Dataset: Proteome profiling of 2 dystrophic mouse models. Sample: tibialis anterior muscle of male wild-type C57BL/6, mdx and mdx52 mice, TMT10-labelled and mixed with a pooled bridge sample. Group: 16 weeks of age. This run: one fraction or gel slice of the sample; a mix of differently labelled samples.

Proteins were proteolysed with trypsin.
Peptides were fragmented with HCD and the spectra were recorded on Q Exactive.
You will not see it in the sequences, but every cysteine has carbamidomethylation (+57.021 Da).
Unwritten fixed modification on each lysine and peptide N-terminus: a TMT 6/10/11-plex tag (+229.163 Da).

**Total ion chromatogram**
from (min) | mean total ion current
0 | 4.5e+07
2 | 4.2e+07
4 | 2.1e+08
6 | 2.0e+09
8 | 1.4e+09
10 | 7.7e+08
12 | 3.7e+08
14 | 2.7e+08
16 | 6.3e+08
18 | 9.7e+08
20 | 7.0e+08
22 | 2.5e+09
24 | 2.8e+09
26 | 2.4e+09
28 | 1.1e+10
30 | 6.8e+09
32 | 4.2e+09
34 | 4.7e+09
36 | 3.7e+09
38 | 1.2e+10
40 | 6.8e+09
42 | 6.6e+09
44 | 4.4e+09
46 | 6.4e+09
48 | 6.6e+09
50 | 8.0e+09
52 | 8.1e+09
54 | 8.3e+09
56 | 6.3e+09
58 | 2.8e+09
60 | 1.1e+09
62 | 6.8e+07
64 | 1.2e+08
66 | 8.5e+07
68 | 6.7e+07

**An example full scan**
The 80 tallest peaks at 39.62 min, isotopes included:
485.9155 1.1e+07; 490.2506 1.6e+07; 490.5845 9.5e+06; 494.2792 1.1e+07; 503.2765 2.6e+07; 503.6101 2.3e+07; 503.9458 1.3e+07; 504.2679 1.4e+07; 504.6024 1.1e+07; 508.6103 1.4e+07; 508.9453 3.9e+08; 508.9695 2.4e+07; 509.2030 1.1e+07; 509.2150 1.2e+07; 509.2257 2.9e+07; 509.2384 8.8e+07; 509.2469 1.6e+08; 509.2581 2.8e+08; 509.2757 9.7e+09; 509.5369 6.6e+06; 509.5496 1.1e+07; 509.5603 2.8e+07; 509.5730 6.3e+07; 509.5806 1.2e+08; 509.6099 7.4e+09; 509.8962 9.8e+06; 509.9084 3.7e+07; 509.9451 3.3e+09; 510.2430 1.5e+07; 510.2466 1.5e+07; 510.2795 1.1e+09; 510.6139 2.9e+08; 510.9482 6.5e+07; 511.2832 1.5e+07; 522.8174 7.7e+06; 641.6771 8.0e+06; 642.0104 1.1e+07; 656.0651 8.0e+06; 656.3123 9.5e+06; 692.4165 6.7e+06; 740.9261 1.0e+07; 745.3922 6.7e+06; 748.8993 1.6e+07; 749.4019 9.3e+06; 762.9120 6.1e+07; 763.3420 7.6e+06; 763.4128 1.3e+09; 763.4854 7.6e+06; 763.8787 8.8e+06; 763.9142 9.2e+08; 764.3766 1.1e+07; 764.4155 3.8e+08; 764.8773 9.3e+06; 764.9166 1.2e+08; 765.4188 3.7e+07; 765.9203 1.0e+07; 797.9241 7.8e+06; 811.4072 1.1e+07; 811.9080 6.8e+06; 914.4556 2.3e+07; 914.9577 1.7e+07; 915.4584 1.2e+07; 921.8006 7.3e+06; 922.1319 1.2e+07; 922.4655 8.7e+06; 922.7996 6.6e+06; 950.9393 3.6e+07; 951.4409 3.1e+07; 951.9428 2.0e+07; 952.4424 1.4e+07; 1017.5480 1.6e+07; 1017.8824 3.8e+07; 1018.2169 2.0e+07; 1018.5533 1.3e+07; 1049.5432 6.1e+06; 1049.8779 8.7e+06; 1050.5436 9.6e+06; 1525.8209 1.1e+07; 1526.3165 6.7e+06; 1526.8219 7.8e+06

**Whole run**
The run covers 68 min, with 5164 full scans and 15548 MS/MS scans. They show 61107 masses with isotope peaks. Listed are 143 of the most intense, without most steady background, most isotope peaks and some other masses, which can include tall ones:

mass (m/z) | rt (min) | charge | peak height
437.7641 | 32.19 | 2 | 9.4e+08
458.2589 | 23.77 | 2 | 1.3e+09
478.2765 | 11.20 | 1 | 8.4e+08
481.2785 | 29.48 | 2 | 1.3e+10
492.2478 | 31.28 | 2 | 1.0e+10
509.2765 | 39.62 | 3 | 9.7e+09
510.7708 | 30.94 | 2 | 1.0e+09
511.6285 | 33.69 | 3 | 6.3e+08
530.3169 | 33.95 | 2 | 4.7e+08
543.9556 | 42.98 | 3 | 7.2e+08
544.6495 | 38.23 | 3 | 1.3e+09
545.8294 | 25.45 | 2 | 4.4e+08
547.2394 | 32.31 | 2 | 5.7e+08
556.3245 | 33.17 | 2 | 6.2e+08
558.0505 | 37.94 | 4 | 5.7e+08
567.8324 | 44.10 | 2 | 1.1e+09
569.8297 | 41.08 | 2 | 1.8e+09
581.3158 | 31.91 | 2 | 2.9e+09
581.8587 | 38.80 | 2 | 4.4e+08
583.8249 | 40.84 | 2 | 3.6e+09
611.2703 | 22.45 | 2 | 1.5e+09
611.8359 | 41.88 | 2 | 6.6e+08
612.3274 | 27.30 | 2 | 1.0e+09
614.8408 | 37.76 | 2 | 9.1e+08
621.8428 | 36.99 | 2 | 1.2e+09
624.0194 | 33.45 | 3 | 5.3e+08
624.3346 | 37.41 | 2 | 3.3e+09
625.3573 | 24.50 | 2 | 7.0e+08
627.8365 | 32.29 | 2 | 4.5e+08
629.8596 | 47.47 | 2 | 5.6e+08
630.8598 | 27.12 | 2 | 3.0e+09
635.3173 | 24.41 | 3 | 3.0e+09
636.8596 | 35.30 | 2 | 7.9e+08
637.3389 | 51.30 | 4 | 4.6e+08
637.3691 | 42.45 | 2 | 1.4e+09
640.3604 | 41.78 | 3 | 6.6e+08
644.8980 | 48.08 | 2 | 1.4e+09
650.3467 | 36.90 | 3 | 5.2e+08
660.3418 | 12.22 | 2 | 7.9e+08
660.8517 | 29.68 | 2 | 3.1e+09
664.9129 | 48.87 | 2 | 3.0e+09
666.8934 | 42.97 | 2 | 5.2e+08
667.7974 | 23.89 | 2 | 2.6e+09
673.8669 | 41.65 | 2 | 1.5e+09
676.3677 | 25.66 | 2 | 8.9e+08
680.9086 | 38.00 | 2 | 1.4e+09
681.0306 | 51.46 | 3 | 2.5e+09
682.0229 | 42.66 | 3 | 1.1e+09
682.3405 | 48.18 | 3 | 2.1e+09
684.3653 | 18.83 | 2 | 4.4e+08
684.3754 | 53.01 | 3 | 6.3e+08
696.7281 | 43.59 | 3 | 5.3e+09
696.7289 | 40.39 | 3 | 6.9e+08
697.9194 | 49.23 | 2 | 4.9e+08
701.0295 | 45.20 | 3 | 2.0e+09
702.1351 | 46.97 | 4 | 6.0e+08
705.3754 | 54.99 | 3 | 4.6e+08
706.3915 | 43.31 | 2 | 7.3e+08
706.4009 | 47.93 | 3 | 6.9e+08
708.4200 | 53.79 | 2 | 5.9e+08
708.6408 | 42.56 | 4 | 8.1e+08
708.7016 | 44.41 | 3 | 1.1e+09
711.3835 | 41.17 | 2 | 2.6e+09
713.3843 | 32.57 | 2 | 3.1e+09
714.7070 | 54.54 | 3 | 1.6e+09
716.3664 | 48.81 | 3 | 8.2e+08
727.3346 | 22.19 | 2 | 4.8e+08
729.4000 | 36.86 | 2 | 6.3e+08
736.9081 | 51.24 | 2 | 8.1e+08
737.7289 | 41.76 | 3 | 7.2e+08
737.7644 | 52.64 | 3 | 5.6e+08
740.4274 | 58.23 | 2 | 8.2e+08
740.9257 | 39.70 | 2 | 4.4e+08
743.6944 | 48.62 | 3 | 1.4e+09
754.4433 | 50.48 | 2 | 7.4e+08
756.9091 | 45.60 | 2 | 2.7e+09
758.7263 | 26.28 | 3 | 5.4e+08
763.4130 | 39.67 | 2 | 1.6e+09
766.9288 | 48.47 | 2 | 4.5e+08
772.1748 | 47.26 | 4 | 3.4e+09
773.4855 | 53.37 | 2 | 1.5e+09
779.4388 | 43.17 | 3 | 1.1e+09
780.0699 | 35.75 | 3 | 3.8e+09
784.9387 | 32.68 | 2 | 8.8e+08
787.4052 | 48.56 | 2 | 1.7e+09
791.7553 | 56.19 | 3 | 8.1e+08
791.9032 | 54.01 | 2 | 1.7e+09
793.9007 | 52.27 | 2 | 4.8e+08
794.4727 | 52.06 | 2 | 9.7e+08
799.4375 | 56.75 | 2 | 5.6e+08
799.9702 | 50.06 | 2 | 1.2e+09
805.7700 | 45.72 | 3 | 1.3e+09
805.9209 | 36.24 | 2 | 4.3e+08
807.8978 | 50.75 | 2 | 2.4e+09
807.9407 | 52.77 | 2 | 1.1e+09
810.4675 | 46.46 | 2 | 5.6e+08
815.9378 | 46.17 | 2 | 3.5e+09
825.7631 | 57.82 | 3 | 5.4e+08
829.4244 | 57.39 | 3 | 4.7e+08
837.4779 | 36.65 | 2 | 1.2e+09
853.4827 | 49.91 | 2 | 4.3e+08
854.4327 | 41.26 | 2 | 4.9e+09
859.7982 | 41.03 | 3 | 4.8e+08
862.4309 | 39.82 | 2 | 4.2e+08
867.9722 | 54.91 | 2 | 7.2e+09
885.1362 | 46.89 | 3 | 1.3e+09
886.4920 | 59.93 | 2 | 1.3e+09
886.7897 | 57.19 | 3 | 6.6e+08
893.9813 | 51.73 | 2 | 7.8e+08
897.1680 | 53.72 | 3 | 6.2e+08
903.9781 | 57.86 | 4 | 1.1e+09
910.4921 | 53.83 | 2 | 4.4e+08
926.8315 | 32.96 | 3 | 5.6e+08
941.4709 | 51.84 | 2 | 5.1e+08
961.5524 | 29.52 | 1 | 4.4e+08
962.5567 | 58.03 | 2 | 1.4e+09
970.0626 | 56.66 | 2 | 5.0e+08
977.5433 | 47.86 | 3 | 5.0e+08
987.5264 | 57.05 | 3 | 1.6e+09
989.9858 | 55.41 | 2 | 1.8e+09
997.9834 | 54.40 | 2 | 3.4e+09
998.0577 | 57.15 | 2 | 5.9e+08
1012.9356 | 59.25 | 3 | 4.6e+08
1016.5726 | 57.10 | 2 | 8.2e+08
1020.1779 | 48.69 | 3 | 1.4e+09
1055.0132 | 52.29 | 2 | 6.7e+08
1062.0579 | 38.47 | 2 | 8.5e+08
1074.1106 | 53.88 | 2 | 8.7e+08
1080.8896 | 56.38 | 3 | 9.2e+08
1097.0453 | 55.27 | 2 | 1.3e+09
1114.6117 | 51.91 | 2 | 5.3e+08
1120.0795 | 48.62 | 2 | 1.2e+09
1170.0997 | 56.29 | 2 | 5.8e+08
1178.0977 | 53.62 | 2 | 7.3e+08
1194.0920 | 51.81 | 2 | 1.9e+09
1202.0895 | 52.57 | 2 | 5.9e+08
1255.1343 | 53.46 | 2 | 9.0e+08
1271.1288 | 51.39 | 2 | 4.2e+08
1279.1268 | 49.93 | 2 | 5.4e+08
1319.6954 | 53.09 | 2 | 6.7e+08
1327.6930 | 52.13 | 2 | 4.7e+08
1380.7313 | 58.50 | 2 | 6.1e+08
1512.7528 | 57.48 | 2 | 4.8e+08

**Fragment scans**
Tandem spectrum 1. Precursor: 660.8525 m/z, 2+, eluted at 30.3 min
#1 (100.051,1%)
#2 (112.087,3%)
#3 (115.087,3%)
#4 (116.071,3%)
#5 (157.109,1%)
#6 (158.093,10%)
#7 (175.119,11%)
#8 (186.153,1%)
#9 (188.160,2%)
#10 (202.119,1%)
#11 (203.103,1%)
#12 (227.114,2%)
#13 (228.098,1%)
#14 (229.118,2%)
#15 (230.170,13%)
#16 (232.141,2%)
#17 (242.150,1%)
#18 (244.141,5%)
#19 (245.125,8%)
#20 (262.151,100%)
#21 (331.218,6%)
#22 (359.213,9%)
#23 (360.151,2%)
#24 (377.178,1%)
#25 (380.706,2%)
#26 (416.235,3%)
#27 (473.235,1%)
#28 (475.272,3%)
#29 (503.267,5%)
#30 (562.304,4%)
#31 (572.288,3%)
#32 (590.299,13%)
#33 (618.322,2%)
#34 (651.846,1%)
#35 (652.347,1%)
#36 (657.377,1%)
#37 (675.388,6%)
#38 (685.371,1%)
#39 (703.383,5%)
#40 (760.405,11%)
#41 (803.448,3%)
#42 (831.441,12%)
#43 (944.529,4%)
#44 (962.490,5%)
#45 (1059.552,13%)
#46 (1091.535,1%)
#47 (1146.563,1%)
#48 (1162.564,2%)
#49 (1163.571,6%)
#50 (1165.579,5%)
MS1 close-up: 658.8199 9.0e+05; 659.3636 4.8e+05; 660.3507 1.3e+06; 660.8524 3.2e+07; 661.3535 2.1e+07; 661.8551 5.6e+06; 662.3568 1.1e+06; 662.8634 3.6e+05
Best hit: EGSSIGAIDSR
ID confidence: secure, 99%
Fragment ions:
262.15,y2
1059.55,b9
230.17,cleaved tag
590.30,b4
831.44,b7
175.12,y1
760.41,b6
158.09,y1-NH3
359.21,b1
245.13,y2-NH3
331.22,a1
675.39,a5
703.38,b5
503.27,b3
244.14,y2-H2O
962.49,y10
562.30,a4
944.53,b8
572.29,b4-H2O
112.09,imm. R-NH3
803.45,a7
475.27,a3
416.24,b2
360.15,y3-NH3
618.32,y6
229.12,internal ID
685.37,b5-H2O
652.35,precursor-H2O++ 13C
651.85,precursor-H2O++
157.11,y1-H2O
377.18,y3
242.15,internal IGA
473.24,y4-NH3

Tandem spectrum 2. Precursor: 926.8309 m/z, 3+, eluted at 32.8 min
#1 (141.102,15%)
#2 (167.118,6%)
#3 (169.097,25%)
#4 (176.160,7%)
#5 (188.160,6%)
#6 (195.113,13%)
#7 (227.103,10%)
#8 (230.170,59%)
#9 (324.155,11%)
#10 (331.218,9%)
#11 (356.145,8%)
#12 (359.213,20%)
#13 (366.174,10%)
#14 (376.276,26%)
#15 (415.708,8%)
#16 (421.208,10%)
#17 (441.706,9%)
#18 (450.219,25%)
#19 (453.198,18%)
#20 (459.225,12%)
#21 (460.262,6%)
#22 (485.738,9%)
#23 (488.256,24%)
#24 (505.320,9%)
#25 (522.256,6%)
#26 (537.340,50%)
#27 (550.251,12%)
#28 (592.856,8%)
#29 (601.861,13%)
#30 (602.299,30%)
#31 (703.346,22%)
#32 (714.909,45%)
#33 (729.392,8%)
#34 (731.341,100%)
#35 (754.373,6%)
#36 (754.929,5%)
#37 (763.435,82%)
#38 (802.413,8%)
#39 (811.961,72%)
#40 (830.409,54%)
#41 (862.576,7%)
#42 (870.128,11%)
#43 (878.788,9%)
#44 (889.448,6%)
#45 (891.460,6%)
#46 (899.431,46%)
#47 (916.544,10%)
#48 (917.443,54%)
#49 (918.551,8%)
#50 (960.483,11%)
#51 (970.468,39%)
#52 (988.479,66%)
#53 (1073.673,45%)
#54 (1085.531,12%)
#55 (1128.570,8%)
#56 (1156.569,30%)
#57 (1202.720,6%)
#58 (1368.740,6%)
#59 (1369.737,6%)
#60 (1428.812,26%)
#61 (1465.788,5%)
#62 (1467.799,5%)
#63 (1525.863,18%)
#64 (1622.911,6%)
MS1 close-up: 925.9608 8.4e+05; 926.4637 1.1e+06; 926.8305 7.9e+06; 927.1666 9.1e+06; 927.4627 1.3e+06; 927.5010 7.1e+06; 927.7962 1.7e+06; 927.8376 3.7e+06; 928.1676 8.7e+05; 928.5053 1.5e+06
Best hit: EENEVSAPAPPPEEPNKEK
ID confidence: secure, 99%
Fragment ions:
731.34,b4
763.44,y9++
811.96,y10++
988.48,b7
230.17,cleaved tag
917.44,b6
830.41,b5
537.34,y5++
899.43,b6-H2O
714.91,y8++
1073.67,y5
970.47,b7-H2O
602.30,b3
1156.57,b9
376.28,y1
1428.81,y8
169.10,internal AP
488.26,b2
703.35,a4
359.21,b1
453.20,internal PPEE
1525.86,y9
141.10,internal AP-CO
195.11,internal PP
601.86,y6++
1085.53,b8
550.25,internal PPPEE
960.48,a7
324.16,internal PPE
227.10,internal PE
421.21,internal PPPE
505.32,y2
331.22,a1
1128.57,a9
592.86,y6-H2O++
802.41,a5
356.15,internal PEE
862.58,y3
1622.91,y10
167.12,internal PP-CO
889.45,a6
460.26,a2
1202.72,y6
754.93,y9-NH3++

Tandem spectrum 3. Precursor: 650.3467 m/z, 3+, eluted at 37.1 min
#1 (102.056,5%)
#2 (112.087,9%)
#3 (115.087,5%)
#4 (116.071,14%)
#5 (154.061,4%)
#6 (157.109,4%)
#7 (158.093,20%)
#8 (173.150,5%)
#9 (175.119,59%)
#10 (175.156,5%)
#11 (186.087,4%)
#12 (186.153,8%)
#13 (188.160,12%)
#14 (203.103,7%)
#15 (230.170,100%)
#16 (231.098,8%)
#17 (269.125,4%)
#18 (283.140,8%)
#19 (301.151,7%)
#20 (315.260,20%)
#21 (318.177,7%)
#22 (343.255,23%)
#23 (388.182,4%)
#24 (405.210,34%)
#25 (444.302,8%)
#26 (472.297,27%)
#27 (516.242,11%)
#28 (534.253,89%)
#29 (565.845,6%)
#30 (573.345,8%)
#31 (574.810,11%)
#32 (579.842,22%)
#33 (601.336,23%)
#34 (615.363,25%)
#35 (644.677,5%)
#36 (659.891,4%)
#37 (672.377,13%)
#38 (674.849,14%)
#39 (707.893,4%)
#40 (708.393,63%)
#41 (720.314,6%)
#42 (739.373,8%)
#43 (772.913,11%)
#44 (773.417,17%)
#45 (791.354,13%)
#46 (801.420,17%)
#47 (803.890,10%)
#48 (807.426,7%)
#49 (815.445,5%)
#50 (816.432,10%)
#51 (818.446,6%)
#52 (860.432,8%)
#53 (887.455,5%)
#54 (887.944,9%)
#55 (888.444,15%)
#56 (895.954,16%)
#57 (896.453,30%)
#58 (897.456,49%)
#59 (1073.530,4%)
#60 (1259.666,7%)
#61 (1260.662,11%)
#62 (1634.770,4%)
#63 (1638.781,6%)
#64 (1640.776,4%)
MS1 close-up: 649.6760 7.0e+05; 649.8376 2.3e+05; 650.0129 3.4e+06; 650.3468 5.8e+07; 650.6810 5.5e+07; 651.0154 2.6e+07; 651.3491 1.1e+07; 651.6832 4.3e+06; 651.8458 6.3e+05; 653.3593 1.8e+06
Best hit: LEEAEKAADESE[Methyl]R
ID confidence: probable, 90%
Fragment ions:
230.17,cleaved tag
534.25,y4
708.39,b9++
175.12,y1
405.21,y3
472.30,b2
615.36,b7++
601.34,b3
343.26,b1
579.84,b6++
158.09,y1-NH3
315.26,a1
773.42,b10++ 13C
801.42,b5
674.85,y10++
791.35,y7
672.38,b4
574.81,y8++
772.91,b10++
516.24,y4-H2O
803.89,y12++
816.43,b11++
112.09,imm. R-NH3
573.35,a3
739.37,y11++
444.30,a2
231.10,internal SE[Methyl]
203.10,internal SE[Methyl]-CO
807.43,b11-H2O++
301.15,y2-NH3
318.18,y2
720.31,y6
644.68,precursor-NH3+++
102.06,imm. E
157.11,y1-H2O
388.18,y3-NH3

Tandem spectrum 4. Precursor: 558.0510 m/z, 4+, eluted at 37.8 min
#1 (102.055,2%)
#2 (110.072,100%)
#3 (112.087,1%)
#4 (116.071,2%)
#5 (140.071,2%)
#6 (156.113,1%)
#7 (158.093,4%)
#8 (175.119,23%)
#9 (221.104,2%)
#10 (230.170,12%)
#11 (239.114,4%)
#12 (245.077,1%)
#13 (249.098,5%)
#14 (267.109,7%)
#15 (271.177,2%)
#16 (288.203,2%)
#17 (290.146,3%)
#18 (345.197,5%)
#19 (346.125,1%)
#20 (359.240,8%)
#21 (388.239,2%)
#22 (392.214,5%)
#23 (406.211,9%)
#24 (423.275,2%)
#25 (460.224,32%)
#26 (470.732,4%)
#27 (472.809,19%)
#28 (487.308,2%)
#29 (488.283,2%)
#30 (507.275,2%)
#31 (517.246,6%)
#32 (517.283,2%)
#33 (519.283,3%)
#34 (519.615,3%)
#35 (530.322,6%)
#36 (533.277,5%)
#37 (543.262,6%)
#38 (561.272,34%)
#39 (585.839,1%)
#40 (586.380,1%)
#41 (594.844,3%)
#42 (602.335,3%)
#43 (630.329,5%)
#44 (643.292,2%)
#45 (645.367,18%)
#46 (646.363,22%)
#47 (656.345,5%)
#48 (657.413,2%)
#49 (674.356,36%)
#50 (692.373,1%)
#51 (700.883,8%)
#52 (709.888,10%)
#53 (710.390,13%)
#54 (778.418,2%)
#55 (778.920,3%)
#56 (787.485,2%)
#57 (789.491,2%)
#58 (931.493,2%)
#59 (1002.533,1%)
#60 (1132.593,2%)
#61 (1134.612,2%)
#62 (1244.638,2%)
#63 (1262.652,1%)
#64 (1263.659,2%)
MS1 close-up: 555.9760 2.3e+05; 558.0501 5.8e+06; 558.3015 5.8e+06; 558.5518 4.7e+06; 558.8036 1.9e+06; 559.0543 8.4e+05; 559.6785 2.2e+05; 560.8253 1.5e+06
Best hit: DDTLHETEDVKEAIR
ID confidence: secure, 99%
Fragment ions:
110.07,imm. H
674.36,b4
561.27,b3
460.22,b2
175.12,y1
646.36,a4
472.81,y6++
645.37,y9++
710.39,y10++ 13C
230.17,cleaved tag
709.89,y10++
406.21,b5++
359.24,y3
700.88,y10-H2O++
267.11,internal HE
530.32,y7++
543.26,b3-H2O
345.20,b1
533.28,a3
656.35,b4-H2O
249.10,internal HE-H2O
470.73,b6++
158.09,y1-NH3
239.11,internal HE-CO
519.62,y11+++ 13C
594.84,y8++
519.28,y11+++
778.92,y11++ 13C
102.06,imm. E
271.18,y2-NH3
643.29,b9++
488.28,y4
487.31,internal KE
657.41,internal VKEA
778.42,y11++
288.20,y2
423.28,y5++
112.09,imm. R-NH3
245.08,internal ED
585.84,y8-H2O++
346.13,internal TED
586.38,internal VKE

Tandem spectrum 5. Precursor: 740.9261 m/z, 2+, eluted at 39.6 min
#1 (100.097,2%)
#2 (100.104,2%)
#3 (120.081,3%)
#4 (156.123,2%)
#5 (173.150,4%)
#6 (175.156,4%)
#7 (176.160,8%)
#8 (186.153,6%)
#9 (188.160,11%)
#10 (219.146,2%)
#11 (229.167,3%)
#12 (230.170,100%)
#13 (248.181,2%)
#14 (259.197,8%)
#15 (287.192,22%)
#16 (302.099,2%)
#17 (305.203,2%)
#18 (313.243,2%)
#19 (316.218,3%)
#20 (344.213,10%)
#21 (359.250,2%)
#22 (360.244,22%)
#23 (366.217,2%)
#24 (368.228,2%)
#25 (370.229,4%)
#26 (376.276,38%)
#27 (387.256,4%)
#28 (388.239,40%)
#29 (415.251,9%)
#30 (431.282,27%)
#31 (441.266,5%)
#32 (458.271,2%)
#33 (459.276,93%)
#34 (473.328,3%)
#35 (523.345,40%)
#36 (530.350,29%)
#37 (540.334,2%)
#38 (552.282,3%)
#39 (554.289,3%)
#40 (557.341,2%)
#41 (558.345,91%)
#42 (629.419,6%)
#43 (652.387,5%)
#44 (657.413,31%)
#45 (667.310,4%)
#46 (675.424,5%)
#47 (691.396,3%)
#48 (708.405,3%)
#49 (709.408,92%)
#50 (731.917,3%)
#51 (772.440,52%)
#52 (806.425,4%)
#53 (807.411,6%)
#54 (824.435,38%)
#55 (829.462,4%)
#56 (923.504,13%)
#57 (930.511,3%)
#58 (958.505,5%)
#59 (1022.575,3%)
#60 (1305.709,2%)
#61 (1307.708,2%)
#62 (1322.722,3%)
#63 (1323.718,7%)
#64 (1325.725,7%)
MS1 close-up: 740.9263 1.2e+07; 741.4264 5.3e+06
Best hit: GTAVVN[Deamidated]GEFK
ID confidence: secure, 99%
Fragment ions:
230.17,cleaved tag
459.28,b3
709.41,y4
558.35,b4
772.44,b6
388.24,b2
523.35,y2
824.44,y5
376.28,y1
657.41,b5
530.35,a4
431.28,a3
360.24,a2
287.19,b1
923.50,y6
259.20,a1
629.42,a5
807.41,y5-NH3
441.27,b3-H2O
958.51,b8
652.39,y3
370.23,b2-H2O
806.43,y5-H2O
829.46,b7
120.08,imm. F
731.92,precursor-H2O++
1022.58,y7
691.40,y4-H2O
930.51,a8
302.10,internal N[Deamidated]GE
540.33,b4-H2O
359.25,y1-NH3

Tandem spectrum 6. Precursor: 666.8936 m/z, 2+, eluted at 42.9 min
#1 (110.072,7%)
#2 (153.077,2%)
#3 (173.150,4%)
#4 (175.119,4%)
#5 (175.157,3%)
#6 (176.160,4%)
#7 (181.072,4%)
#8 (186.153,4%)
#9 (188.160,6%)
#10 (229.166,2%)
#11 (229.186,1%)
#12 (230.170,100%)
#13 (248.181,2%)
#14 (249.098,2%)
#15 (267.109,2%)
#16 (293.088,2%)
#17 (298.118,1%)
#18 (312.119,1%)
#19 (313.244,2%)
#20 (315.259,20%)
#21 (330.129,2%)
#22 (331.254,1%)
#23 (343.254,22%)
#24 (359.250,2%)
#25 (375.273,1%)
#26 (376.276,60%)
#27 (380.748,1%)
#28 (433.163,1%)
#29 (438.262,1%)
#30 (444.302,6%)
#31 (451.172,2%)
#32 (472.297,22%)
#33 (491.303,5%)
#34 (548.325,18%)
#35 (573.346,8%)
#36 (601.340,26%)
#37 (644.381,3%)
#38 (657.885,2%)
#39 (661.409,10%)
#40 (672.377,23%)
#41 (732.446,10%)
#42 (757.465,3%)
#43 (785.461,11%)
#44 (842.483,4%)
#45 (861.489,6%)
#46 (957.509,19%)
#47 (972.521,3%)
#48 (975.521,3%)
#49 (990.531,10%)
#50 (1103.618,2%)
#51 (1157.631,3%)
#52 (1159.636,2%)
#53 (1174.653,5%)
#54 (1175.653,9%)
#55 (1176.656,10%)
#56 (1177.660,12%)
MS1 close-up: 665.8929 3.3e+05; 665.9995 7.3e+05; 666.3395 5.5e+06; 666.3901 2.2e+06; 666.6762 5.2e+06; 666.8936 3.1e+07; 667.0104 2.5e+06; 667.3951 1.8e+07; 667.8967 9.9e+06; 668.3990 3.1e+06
Best hit: IEEALGDK
ID confidence: secure, 99%
Fragment ions:
230.17,cleaved tag
376.28,y1
601.34,b3
672.38,b4
343.25,b1
472.30,b2
315.26,a1
957.51,b7
548.33,y3
785.46,b5
732.45,y5
990.53,y7
661.41,y4
573.35,a3
444.30,a2
861.49,y6
491.30,y2
842.48,b6
972.52,y7-H2O
644.38,y4-NH3
757.47,a5
359.25,y1-NH3
657.89,precursor-H2O++
330.13,internal EEA
312.12,internal EEA-H2O

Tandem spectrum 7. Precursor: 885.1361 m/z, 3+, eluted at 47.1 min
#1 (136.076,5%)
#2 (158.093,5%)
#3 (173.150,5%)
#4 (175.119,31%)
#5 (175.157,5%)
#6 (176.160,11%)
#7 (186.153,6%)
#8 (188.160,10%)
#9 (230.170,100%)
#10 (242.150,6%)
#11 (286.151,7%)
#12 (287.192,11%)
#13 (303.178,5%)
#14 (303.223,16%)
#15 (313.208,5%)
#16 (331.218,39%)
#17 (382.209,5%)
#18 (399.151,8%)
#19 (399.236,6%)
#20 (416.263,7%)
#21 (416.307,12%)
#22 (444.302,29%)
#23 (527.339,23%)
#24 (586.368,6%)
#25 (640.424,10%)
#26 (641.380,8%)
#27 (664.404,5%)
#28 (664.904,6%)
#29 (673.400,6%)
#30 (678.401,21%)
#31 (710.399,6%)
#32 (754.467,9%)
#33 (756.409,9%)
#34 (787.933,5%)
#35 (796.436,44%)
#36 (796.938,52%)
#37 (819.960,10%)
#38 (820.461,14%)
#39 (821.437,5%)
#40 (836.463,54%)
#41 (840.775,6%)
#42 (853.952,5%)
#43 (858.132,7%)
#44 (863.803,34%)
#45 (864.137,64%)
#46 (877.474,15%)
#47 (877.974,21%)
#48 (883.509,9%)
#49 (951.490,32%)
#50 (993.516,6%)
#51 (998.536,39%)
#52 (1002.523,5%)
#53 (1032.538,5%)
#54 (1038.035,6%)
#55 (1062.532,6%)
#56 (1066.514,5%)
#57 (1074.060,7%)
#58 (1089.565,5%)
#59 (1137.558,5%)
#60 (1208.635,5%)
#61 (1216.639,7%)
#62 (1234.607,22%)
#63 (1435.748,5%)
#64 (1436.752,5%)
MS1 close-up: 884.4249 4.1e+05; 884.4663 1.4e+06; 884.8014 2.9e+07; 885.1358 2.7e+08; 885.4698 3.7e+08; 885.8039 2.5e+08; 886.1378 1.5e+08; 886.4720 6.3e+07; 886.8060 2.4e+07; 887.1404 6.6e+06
Best hit: TLM[Oxidation]LNEDKPADDYSAVLQR
ID confidence: secure, 99%
Fragment ions:
230.17,cleaved tag
864.14,precursor-CH4SO+++ 13C
836.46,y7
796.94,y12++ 13C
796.44,y12++
998.54,b7-CH4SO
331.22,b1
863.80,precursor-CH4SO+++
951.49,y8
175.12,y1
444.30,b2
527.34,b3-CH4SO
1234.61,y11
303.22,a1
416.31,a2
640.42,b4-CH4SO
754.47,b5-CH4SO
883.51,b6-CH4SO
641.38,internal DKPA
399.15,internal PADD
286.15,y2-NH3
416.26,y3
673.40,y6
399.24,y3-NH3
1062.53,b7
586.37,y5
710.40,b8++
158.09,y1-NH3
1066.51,y9
1137.56,y10
136.08,imm. Y
303.18,y2
853.95,y13++

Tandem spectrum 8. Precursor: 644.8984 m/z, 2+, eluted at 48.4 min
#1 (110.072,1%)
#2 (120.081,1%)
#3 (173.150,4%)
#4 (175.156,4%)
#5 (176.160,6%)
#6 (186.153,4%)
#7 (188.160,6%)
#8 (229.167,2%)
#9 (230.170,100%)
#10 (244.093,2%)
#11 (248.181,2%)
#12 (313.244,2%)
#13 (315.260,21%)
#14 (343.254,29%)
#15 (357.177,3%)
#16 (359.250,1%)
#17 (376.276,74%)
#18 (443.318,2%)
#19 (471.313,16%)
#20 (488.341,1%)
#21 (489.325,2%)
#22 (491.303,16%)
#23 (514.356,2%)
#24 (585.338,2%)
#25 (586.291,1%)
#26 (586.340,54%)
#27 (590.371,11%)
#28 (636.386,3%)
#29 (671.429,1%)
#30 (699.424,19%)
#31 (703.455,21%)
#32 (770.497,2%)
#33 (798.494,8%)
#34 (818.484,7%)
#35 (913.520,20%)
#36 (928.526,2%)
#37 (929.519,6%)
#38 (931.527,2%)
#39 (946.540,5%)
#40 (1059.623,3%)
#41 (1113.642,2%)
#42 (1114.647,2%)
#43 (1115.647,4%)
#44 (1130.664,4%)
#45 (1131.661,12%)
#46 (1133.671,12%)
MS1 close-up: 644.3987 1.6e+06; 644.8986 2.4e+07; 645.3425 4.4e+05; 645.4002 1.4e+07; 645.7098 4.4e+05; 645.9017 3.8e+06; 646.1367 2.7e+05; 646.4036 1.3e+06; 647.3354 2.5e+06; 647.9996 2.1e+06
Best hit: LQDLVDK
ID confidence: secure, 99%
Fragment ions:
230.17,cleaved tag
376.28,y1
586.34,b3
343.25,b1
315.26,a1
703.46,y4
913.52,b6
699.42,b4
491.30,y2
471.31,b2
590.37,y3
798.49,b5
818.48,y5
929.52,y6-NH3
946.54,y6
357.18,internal QDL
636.39,precursor-NH3++
244.09,internal QD
928.53,y6-H2O
770.50,a5
443.32,a2
671.43,a4
359.25,y1-NH3

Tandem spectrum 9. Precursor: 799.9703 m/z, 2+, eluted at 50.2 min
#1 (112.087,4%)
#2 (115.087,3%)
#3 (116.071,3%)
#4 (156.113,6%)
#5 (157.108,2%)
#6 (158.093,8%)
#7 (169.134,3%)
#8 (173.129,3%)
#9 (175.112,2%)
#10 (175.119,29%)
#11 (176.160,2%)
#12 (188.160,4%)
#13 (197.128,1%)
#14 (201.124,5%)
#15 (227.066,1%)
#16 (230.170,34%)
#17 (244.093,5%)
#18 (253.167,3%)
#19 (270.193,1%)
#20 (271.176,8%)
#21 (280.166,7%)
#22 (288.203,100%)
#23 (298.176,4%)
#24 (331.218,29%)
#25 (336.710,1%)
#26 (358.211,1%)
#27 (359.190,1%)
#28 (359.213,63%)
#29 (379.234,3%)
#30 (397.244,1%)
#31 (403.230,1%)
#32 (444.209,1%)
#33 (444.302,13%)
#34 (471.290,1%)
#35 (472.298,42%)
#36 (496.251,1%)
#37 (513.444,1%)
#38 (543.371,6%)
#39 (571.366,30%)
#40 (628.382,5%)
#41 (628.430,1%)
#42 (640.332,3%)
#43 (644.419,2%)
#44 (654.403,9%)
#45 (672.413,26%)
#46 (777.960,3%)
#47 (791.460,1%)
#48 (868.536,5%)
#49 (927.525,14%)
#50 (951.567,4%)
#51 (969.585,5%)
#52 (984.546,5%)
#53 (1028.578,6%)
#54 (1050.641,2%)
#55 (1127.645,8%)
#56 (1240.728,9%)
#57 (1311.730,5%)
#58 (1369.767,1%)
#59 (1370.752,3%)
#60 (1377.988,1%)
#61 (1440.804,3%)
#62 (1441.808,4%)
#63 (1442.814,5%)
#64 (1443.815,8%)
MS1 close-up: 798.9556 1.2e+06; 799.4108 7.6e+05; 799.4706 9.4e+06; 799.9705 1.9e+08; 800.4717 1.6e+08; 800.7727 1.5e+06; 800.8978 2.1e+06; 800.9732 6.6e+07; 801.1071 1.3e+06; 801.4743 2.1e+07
Best hit: EIVTPVTVQDLR
ID confidence: secure, 99%
Fragment ions:
288.20,y2
359.21,b1
472.30,b2
230.17,cleaved tag
571.37,b3
331.22,a1
175.12,y1
672.41,b4
927.53,y8
444.30,a2
654.40,b4-H2O
1240.73,y11
271.18,y2-NH3
1127.65,y10
158.09,y1-NH3
280.17,internal VTP-H2O
1028.58,y9
543.37,a3
868.54,b6
201.12,internal VT
969.59,b7
244.09,internal QD
1311.73,b10
298.18,internal VTP
112.09,imm. R-NH3
951.57,b7-H2O
173.13,internal VT-CO
640.33,internal PVTVQD
169.13,internal PV-CO
644.42,a4
1050.64,b8-H2O
157.11,y1-H2O
397.24,internal VTPV
791.46,precursor-NH3++
197.13,internal PV
444.21,internal TVQD
403.23,y3
270.19,y2-H2O

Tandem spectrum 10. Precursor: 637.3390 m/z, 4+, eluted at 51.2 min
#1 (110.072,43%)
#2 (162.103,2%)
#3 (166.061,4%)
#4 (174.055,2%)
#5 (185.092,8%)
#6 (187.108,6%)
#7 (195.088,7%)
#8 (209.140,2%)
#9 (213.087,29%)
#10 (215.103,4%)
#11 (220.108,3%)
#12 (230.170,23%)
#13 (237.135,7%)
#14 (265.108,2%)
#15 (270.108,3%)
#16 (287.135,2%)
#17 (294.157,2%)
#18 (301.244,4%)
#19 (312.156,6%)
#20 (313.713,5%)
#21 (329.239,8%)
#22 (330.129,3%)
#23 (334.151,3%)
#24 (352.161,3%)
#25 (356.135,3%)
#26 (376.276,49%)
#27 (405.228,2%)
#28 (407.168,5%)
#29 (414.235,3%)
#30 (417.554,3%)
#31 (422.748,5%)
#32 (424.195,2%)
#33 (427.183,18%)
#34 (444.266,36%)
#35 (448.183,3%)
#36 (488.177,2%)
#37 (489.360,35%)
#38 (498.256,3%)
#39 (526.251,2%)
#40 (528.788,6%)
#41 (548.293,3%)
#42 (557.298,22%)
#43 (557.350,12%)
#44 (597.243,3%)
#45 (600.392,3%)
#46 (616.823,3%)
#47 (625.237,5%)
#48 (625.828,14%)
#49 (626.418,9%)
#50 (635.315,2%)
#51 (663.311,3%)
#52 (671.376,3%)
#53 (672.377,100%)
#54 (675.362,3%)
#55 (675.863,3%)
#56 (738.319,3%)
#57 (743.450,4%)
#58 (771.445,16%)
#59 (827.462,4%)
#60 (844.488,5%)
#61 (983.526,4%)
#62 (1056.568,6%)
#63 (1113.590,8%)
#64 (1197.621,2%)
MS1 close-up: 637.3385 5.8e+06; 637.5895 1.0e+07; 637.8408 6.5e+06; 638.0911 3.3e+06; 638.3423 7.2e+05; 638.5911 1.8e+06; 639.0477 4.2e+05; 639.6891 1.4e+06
Best hit: VDIDVPDVDVHGPDW[Dioxidation]HLK
ID confidence: probable, 90%
Fragment ions:
672.38,b4
376.28,y1
110.07,imm. H
444.27,b2
489.36,y2
213.09,internal PD
230.17,cleaved tag
557.30,y7++
427.18,internal DVPD
771.45,b5
625.83,y8++
557.35,b3
626.42,y3
329.24,b1
185.09,internal PD-CO
1113.59,y7
237.14,internal VH
195.09,internal HG
312.16,internal DVP
1056.57,y6
187.11,internal DV-CO
528.79,y6++
844.49,y4
313.71,y3++
407.17,internal HGPD
422.75,y4++
301.24,a1
827.46,y4-NH3
215.10,internal DV
743.45,a5
983.53,b7
352.16,internal DVH
675.86,y9++ 13C
356.14,internal W[Dioxidation]H
548.29,y7-H2O++
675.36,y9++
270.11,internal GPD
616.82,y8-H2O++
330.13,internal DVD
414.24,y4-NH3++
417.55,y8+++
498.26,y15++++
663.31,internal PDVDVH
1197.62,b9
526.25,internal PDVDV
294.16,internal VHG
209.14,internal VH-CO
488.18,internal GPDW[Dioxidation]

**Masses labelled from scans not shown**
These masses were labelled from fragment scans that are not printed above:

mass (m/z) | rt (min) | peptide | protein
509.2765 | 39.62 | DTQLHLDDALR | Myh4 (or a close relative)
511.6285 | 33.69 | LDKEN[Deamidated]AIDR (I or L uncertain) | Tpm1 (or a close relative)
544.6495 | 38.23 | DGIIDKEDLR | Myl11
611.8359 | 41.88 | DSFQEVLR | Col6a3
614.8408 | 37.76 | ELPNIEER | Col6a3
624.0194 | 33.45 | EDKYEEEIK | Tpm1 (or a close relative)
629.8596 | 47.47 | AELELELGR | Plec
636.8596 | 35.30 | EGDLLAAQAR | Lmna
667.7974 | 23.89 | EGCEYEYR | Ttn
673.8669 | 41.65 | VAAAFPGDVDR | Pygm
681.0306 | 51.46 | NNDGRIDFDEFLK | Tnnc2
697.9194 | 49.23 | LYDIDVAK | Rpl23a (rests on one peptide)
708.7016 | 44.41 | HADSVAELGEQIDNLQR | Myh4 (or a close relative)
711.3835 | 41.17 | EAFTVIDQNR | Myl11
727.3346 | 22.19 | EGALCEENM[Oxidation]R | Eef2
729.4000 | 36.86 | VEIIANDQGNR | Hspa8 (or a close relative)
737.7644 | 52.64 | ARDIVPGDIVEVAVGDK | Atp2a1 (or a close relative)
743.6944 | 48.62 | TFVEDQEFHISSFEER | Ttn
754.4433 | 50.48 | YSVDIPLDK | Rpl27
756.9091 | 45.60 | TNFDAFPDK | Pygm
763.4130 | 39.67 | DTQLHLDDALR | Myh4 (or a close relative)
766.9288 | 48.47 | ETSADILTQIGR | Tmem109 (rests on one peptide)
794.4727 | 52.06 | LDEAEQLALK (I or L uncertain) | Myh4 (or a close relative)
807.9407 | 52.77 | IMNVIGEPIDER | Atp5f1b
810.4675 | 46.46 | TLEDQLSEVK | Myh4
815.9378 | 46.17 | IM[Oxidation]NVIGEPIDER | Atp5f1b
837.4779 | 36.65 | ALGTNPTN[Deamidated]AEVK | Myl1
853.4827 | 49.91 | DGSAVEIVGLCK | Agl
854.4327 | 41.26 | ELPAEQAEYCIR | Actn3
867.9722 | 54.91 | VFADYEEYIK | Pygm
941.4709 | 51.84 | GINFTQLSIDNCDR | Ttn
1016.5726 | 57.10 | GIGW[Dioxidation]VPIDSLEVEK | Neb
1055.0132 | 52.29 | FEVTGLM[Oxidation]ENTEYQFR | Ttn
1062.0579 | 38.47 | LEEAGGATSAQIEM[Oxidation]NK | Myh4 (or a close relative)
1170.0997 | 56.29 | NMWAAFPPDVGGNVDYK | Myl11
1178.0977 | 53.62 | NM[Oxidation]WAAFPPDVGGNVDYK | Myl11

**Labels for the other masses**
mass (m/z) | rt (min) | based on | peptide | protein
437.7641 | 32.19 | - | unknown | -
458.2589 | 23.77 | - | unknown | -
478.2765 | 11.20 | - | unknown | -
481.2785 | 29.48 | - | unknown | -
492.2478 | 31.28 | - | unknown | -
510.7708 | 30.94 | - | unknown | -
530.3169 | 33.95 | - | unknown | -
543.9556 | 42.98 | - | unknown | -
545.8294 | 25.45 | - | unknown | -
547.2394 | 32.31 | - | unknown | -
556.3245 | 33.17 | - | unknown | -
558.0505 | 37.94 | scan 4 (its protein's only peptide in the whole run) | DDTLHETEDVKEAIR | Uqcrb (rests on one peptide)
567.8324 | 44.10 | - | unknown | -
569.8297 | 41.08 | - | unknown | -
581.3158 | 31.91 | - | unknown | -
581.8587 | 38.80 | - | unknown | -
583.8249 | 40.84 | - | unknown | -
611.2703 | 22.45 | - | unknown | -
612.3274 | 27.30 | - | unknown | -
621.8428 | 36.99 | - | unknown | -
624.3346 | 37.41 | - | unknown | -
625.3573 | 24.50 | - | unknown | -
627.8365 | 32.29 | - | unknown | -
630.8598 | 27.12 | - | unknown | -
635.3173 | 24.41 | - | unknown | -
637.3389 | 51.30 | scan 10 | VDIDVPDVDVHGPDW[Dioxidation]HLK | Ahnak
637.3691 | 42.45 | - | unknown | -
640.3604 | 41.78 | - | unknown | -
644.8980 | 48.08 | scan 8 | LQDLVDK | Myh4 (or a close relative)
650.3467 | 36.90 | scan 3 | LEEAEKAADESE[Methyl]R | Tpm1 (or a close relative)
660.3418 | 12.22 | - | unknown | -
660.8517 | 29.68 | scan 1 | EGSSIGAIDSR | Cs
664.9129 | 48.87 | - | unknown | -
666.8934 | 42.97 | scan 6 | IEEALGDK | Eno3
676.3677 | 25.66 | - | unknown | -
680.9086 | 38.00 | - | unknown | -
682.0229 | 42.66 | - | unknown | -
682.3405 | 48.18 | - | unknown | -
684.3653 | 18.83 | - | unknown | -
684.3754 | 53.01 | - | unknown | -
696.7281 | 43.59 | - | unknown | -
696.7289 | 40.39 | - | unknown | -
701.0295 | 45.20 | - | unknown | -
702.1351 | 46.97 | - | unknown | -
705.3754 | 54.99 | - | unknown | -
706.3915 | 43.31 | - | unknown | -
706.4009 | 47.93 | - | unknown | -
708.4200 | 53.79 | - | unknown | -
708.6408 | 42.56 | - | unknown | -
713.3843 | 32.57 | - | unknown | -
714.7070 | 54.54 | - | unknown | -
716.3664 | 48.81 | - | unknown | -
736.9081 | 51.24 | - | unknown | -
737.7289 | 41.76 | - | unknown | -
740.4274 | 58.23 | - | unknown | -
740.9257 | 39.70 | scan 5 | GTAVVN[Deamidated]GEFK | Prdx3
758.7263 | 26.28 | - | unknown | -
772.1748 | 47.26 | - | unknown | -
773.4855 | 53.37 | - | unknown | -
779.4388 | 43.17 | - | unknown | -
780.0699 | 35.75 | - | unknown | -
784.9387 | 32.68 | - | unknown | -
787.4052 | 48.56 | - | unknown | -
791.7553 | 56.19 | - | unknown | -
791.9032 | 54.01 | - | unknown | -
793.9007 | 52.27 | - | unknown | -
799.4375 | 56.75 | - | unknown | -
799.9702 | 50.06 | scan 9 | EIVTPVTVQDLR | Ttn
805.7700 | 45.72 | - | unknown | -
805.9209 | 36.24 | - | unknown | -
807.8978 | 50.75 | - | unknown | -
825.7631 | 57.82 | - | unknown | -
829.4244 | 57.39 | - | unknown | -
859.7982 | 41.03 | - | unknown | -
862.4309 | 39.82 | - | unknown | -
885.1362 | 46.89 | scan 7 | TLM[Oxidation]LNEDKPADDYSAVLQR | Srl
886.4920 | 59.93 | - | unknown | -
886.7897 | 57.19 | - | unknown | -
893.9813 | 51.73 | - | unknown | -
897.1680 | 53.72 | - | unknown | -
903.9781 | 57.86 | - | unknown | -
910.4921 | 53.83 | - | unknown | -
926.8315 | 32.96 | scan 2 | EENEVSAPAPPPEEPNKEK | Mybpc1
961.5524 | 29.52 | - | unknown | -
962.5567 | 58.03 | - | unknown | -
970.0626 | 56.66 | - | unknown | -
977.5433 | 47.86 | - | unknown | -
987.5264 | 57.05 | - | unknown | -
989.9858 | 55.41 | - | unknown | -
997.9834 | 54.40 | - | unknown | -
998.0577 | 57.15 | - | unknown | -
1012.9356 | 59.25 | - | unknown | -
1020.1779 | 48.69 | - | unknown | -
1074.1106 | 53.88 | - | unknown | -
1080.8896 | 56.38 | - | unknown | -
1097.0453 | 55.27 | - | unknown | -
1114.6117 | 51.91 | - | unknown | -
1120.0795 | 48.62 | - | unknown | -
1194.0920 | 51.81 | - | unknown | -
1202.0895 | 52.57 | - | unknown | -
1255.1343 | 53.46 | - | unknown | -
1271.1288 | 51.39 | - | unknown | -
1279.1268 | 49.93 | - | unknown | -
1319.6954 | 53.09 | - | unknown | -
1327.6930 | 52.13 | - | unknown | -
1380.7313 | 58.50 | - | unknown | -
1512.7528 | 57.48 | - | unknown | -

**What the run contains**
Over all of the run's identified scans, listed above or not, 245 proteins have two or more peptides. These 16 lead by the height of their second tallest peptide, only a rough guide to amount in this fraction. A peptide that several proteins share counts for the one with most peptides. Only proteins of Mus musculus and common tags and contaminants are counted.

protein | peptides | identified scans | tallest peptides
Glycogen phosphorylase, muscle form (Pygm, Q9WUB3) | 17 | 30 | 7.2e+09 2.7e+09 1.5e+09
Titin (Ttn, A2ASS6) | 184 | 225 | 2.6e+09 1.4e+09 1.2e+09
Myosin-4 (Myh4, Q5SX39) | 91 | 196 | 9.7e+09 1.4e+09 1.1e+09
Myosin regulatory light chain 11 (Myl11, P97457) | 15 | 38 | 2.6e+09 1.3e+09 7.3e+08
Actin, alpha skeletal muscle (Acta1, P68134) | 12 | 18 | 1.8e+09 1.2e+09 1.1e+08
Creatine kinase M-type (Ckm, P07310) | 7 | 11 | 9.1e+08 6.9e+08 7.9e+07
Collagen alpha-3(VI) chain (Col6a3, E9PWQ3) | 9 | 10 | 9.1e+08 6.6e+08 1.1e+08
Tropomyosin alpha-1 chain (Tpm1, P58771) | 22 | 37 | 6.3e+08 5.3e+08 5.2e+08
Nebulin (Neb, A0A571BF58) | 52 | 60 | 8.2e+08 3.9e+08 2.7e+08
L-lactate dehydrogenase A chain (Ldha, P06151) | 2 | 3 | 3.1e+08 3.0e+08
Thioredoxin-dependent peroxide reductase, mitochondrial (Prdx3, P20108) | 3 | 3 | 4.4e+08 2.4e+08 2.8e+07
Plectin (Plec, Q9QXS1) | 22 | 25 | 5.6e+08 2.3e+08 2.3e+08
Sarcoplasmic/endoplasmic reticulum calcium ATPase 1 (Atp2a1, Q8R429) | 15 | 23 | 5.6e+08 2.3e+08 1.5e+08
AHNAK nucleoprotein (Ahnak, E9Q616) | 10 | 16 | 4.6e+08 2.0e+08 9.2e+07
Ryanodine receptor 1 (Ryr1, E9PZQ0) | 11 | 20 | 2.8e+08 1.8e+08 3.9e+07
Elongation factor 2 (Eef2, P58252) | 4 | 6 | 4.8e+08 1.5e+08 3.0e+07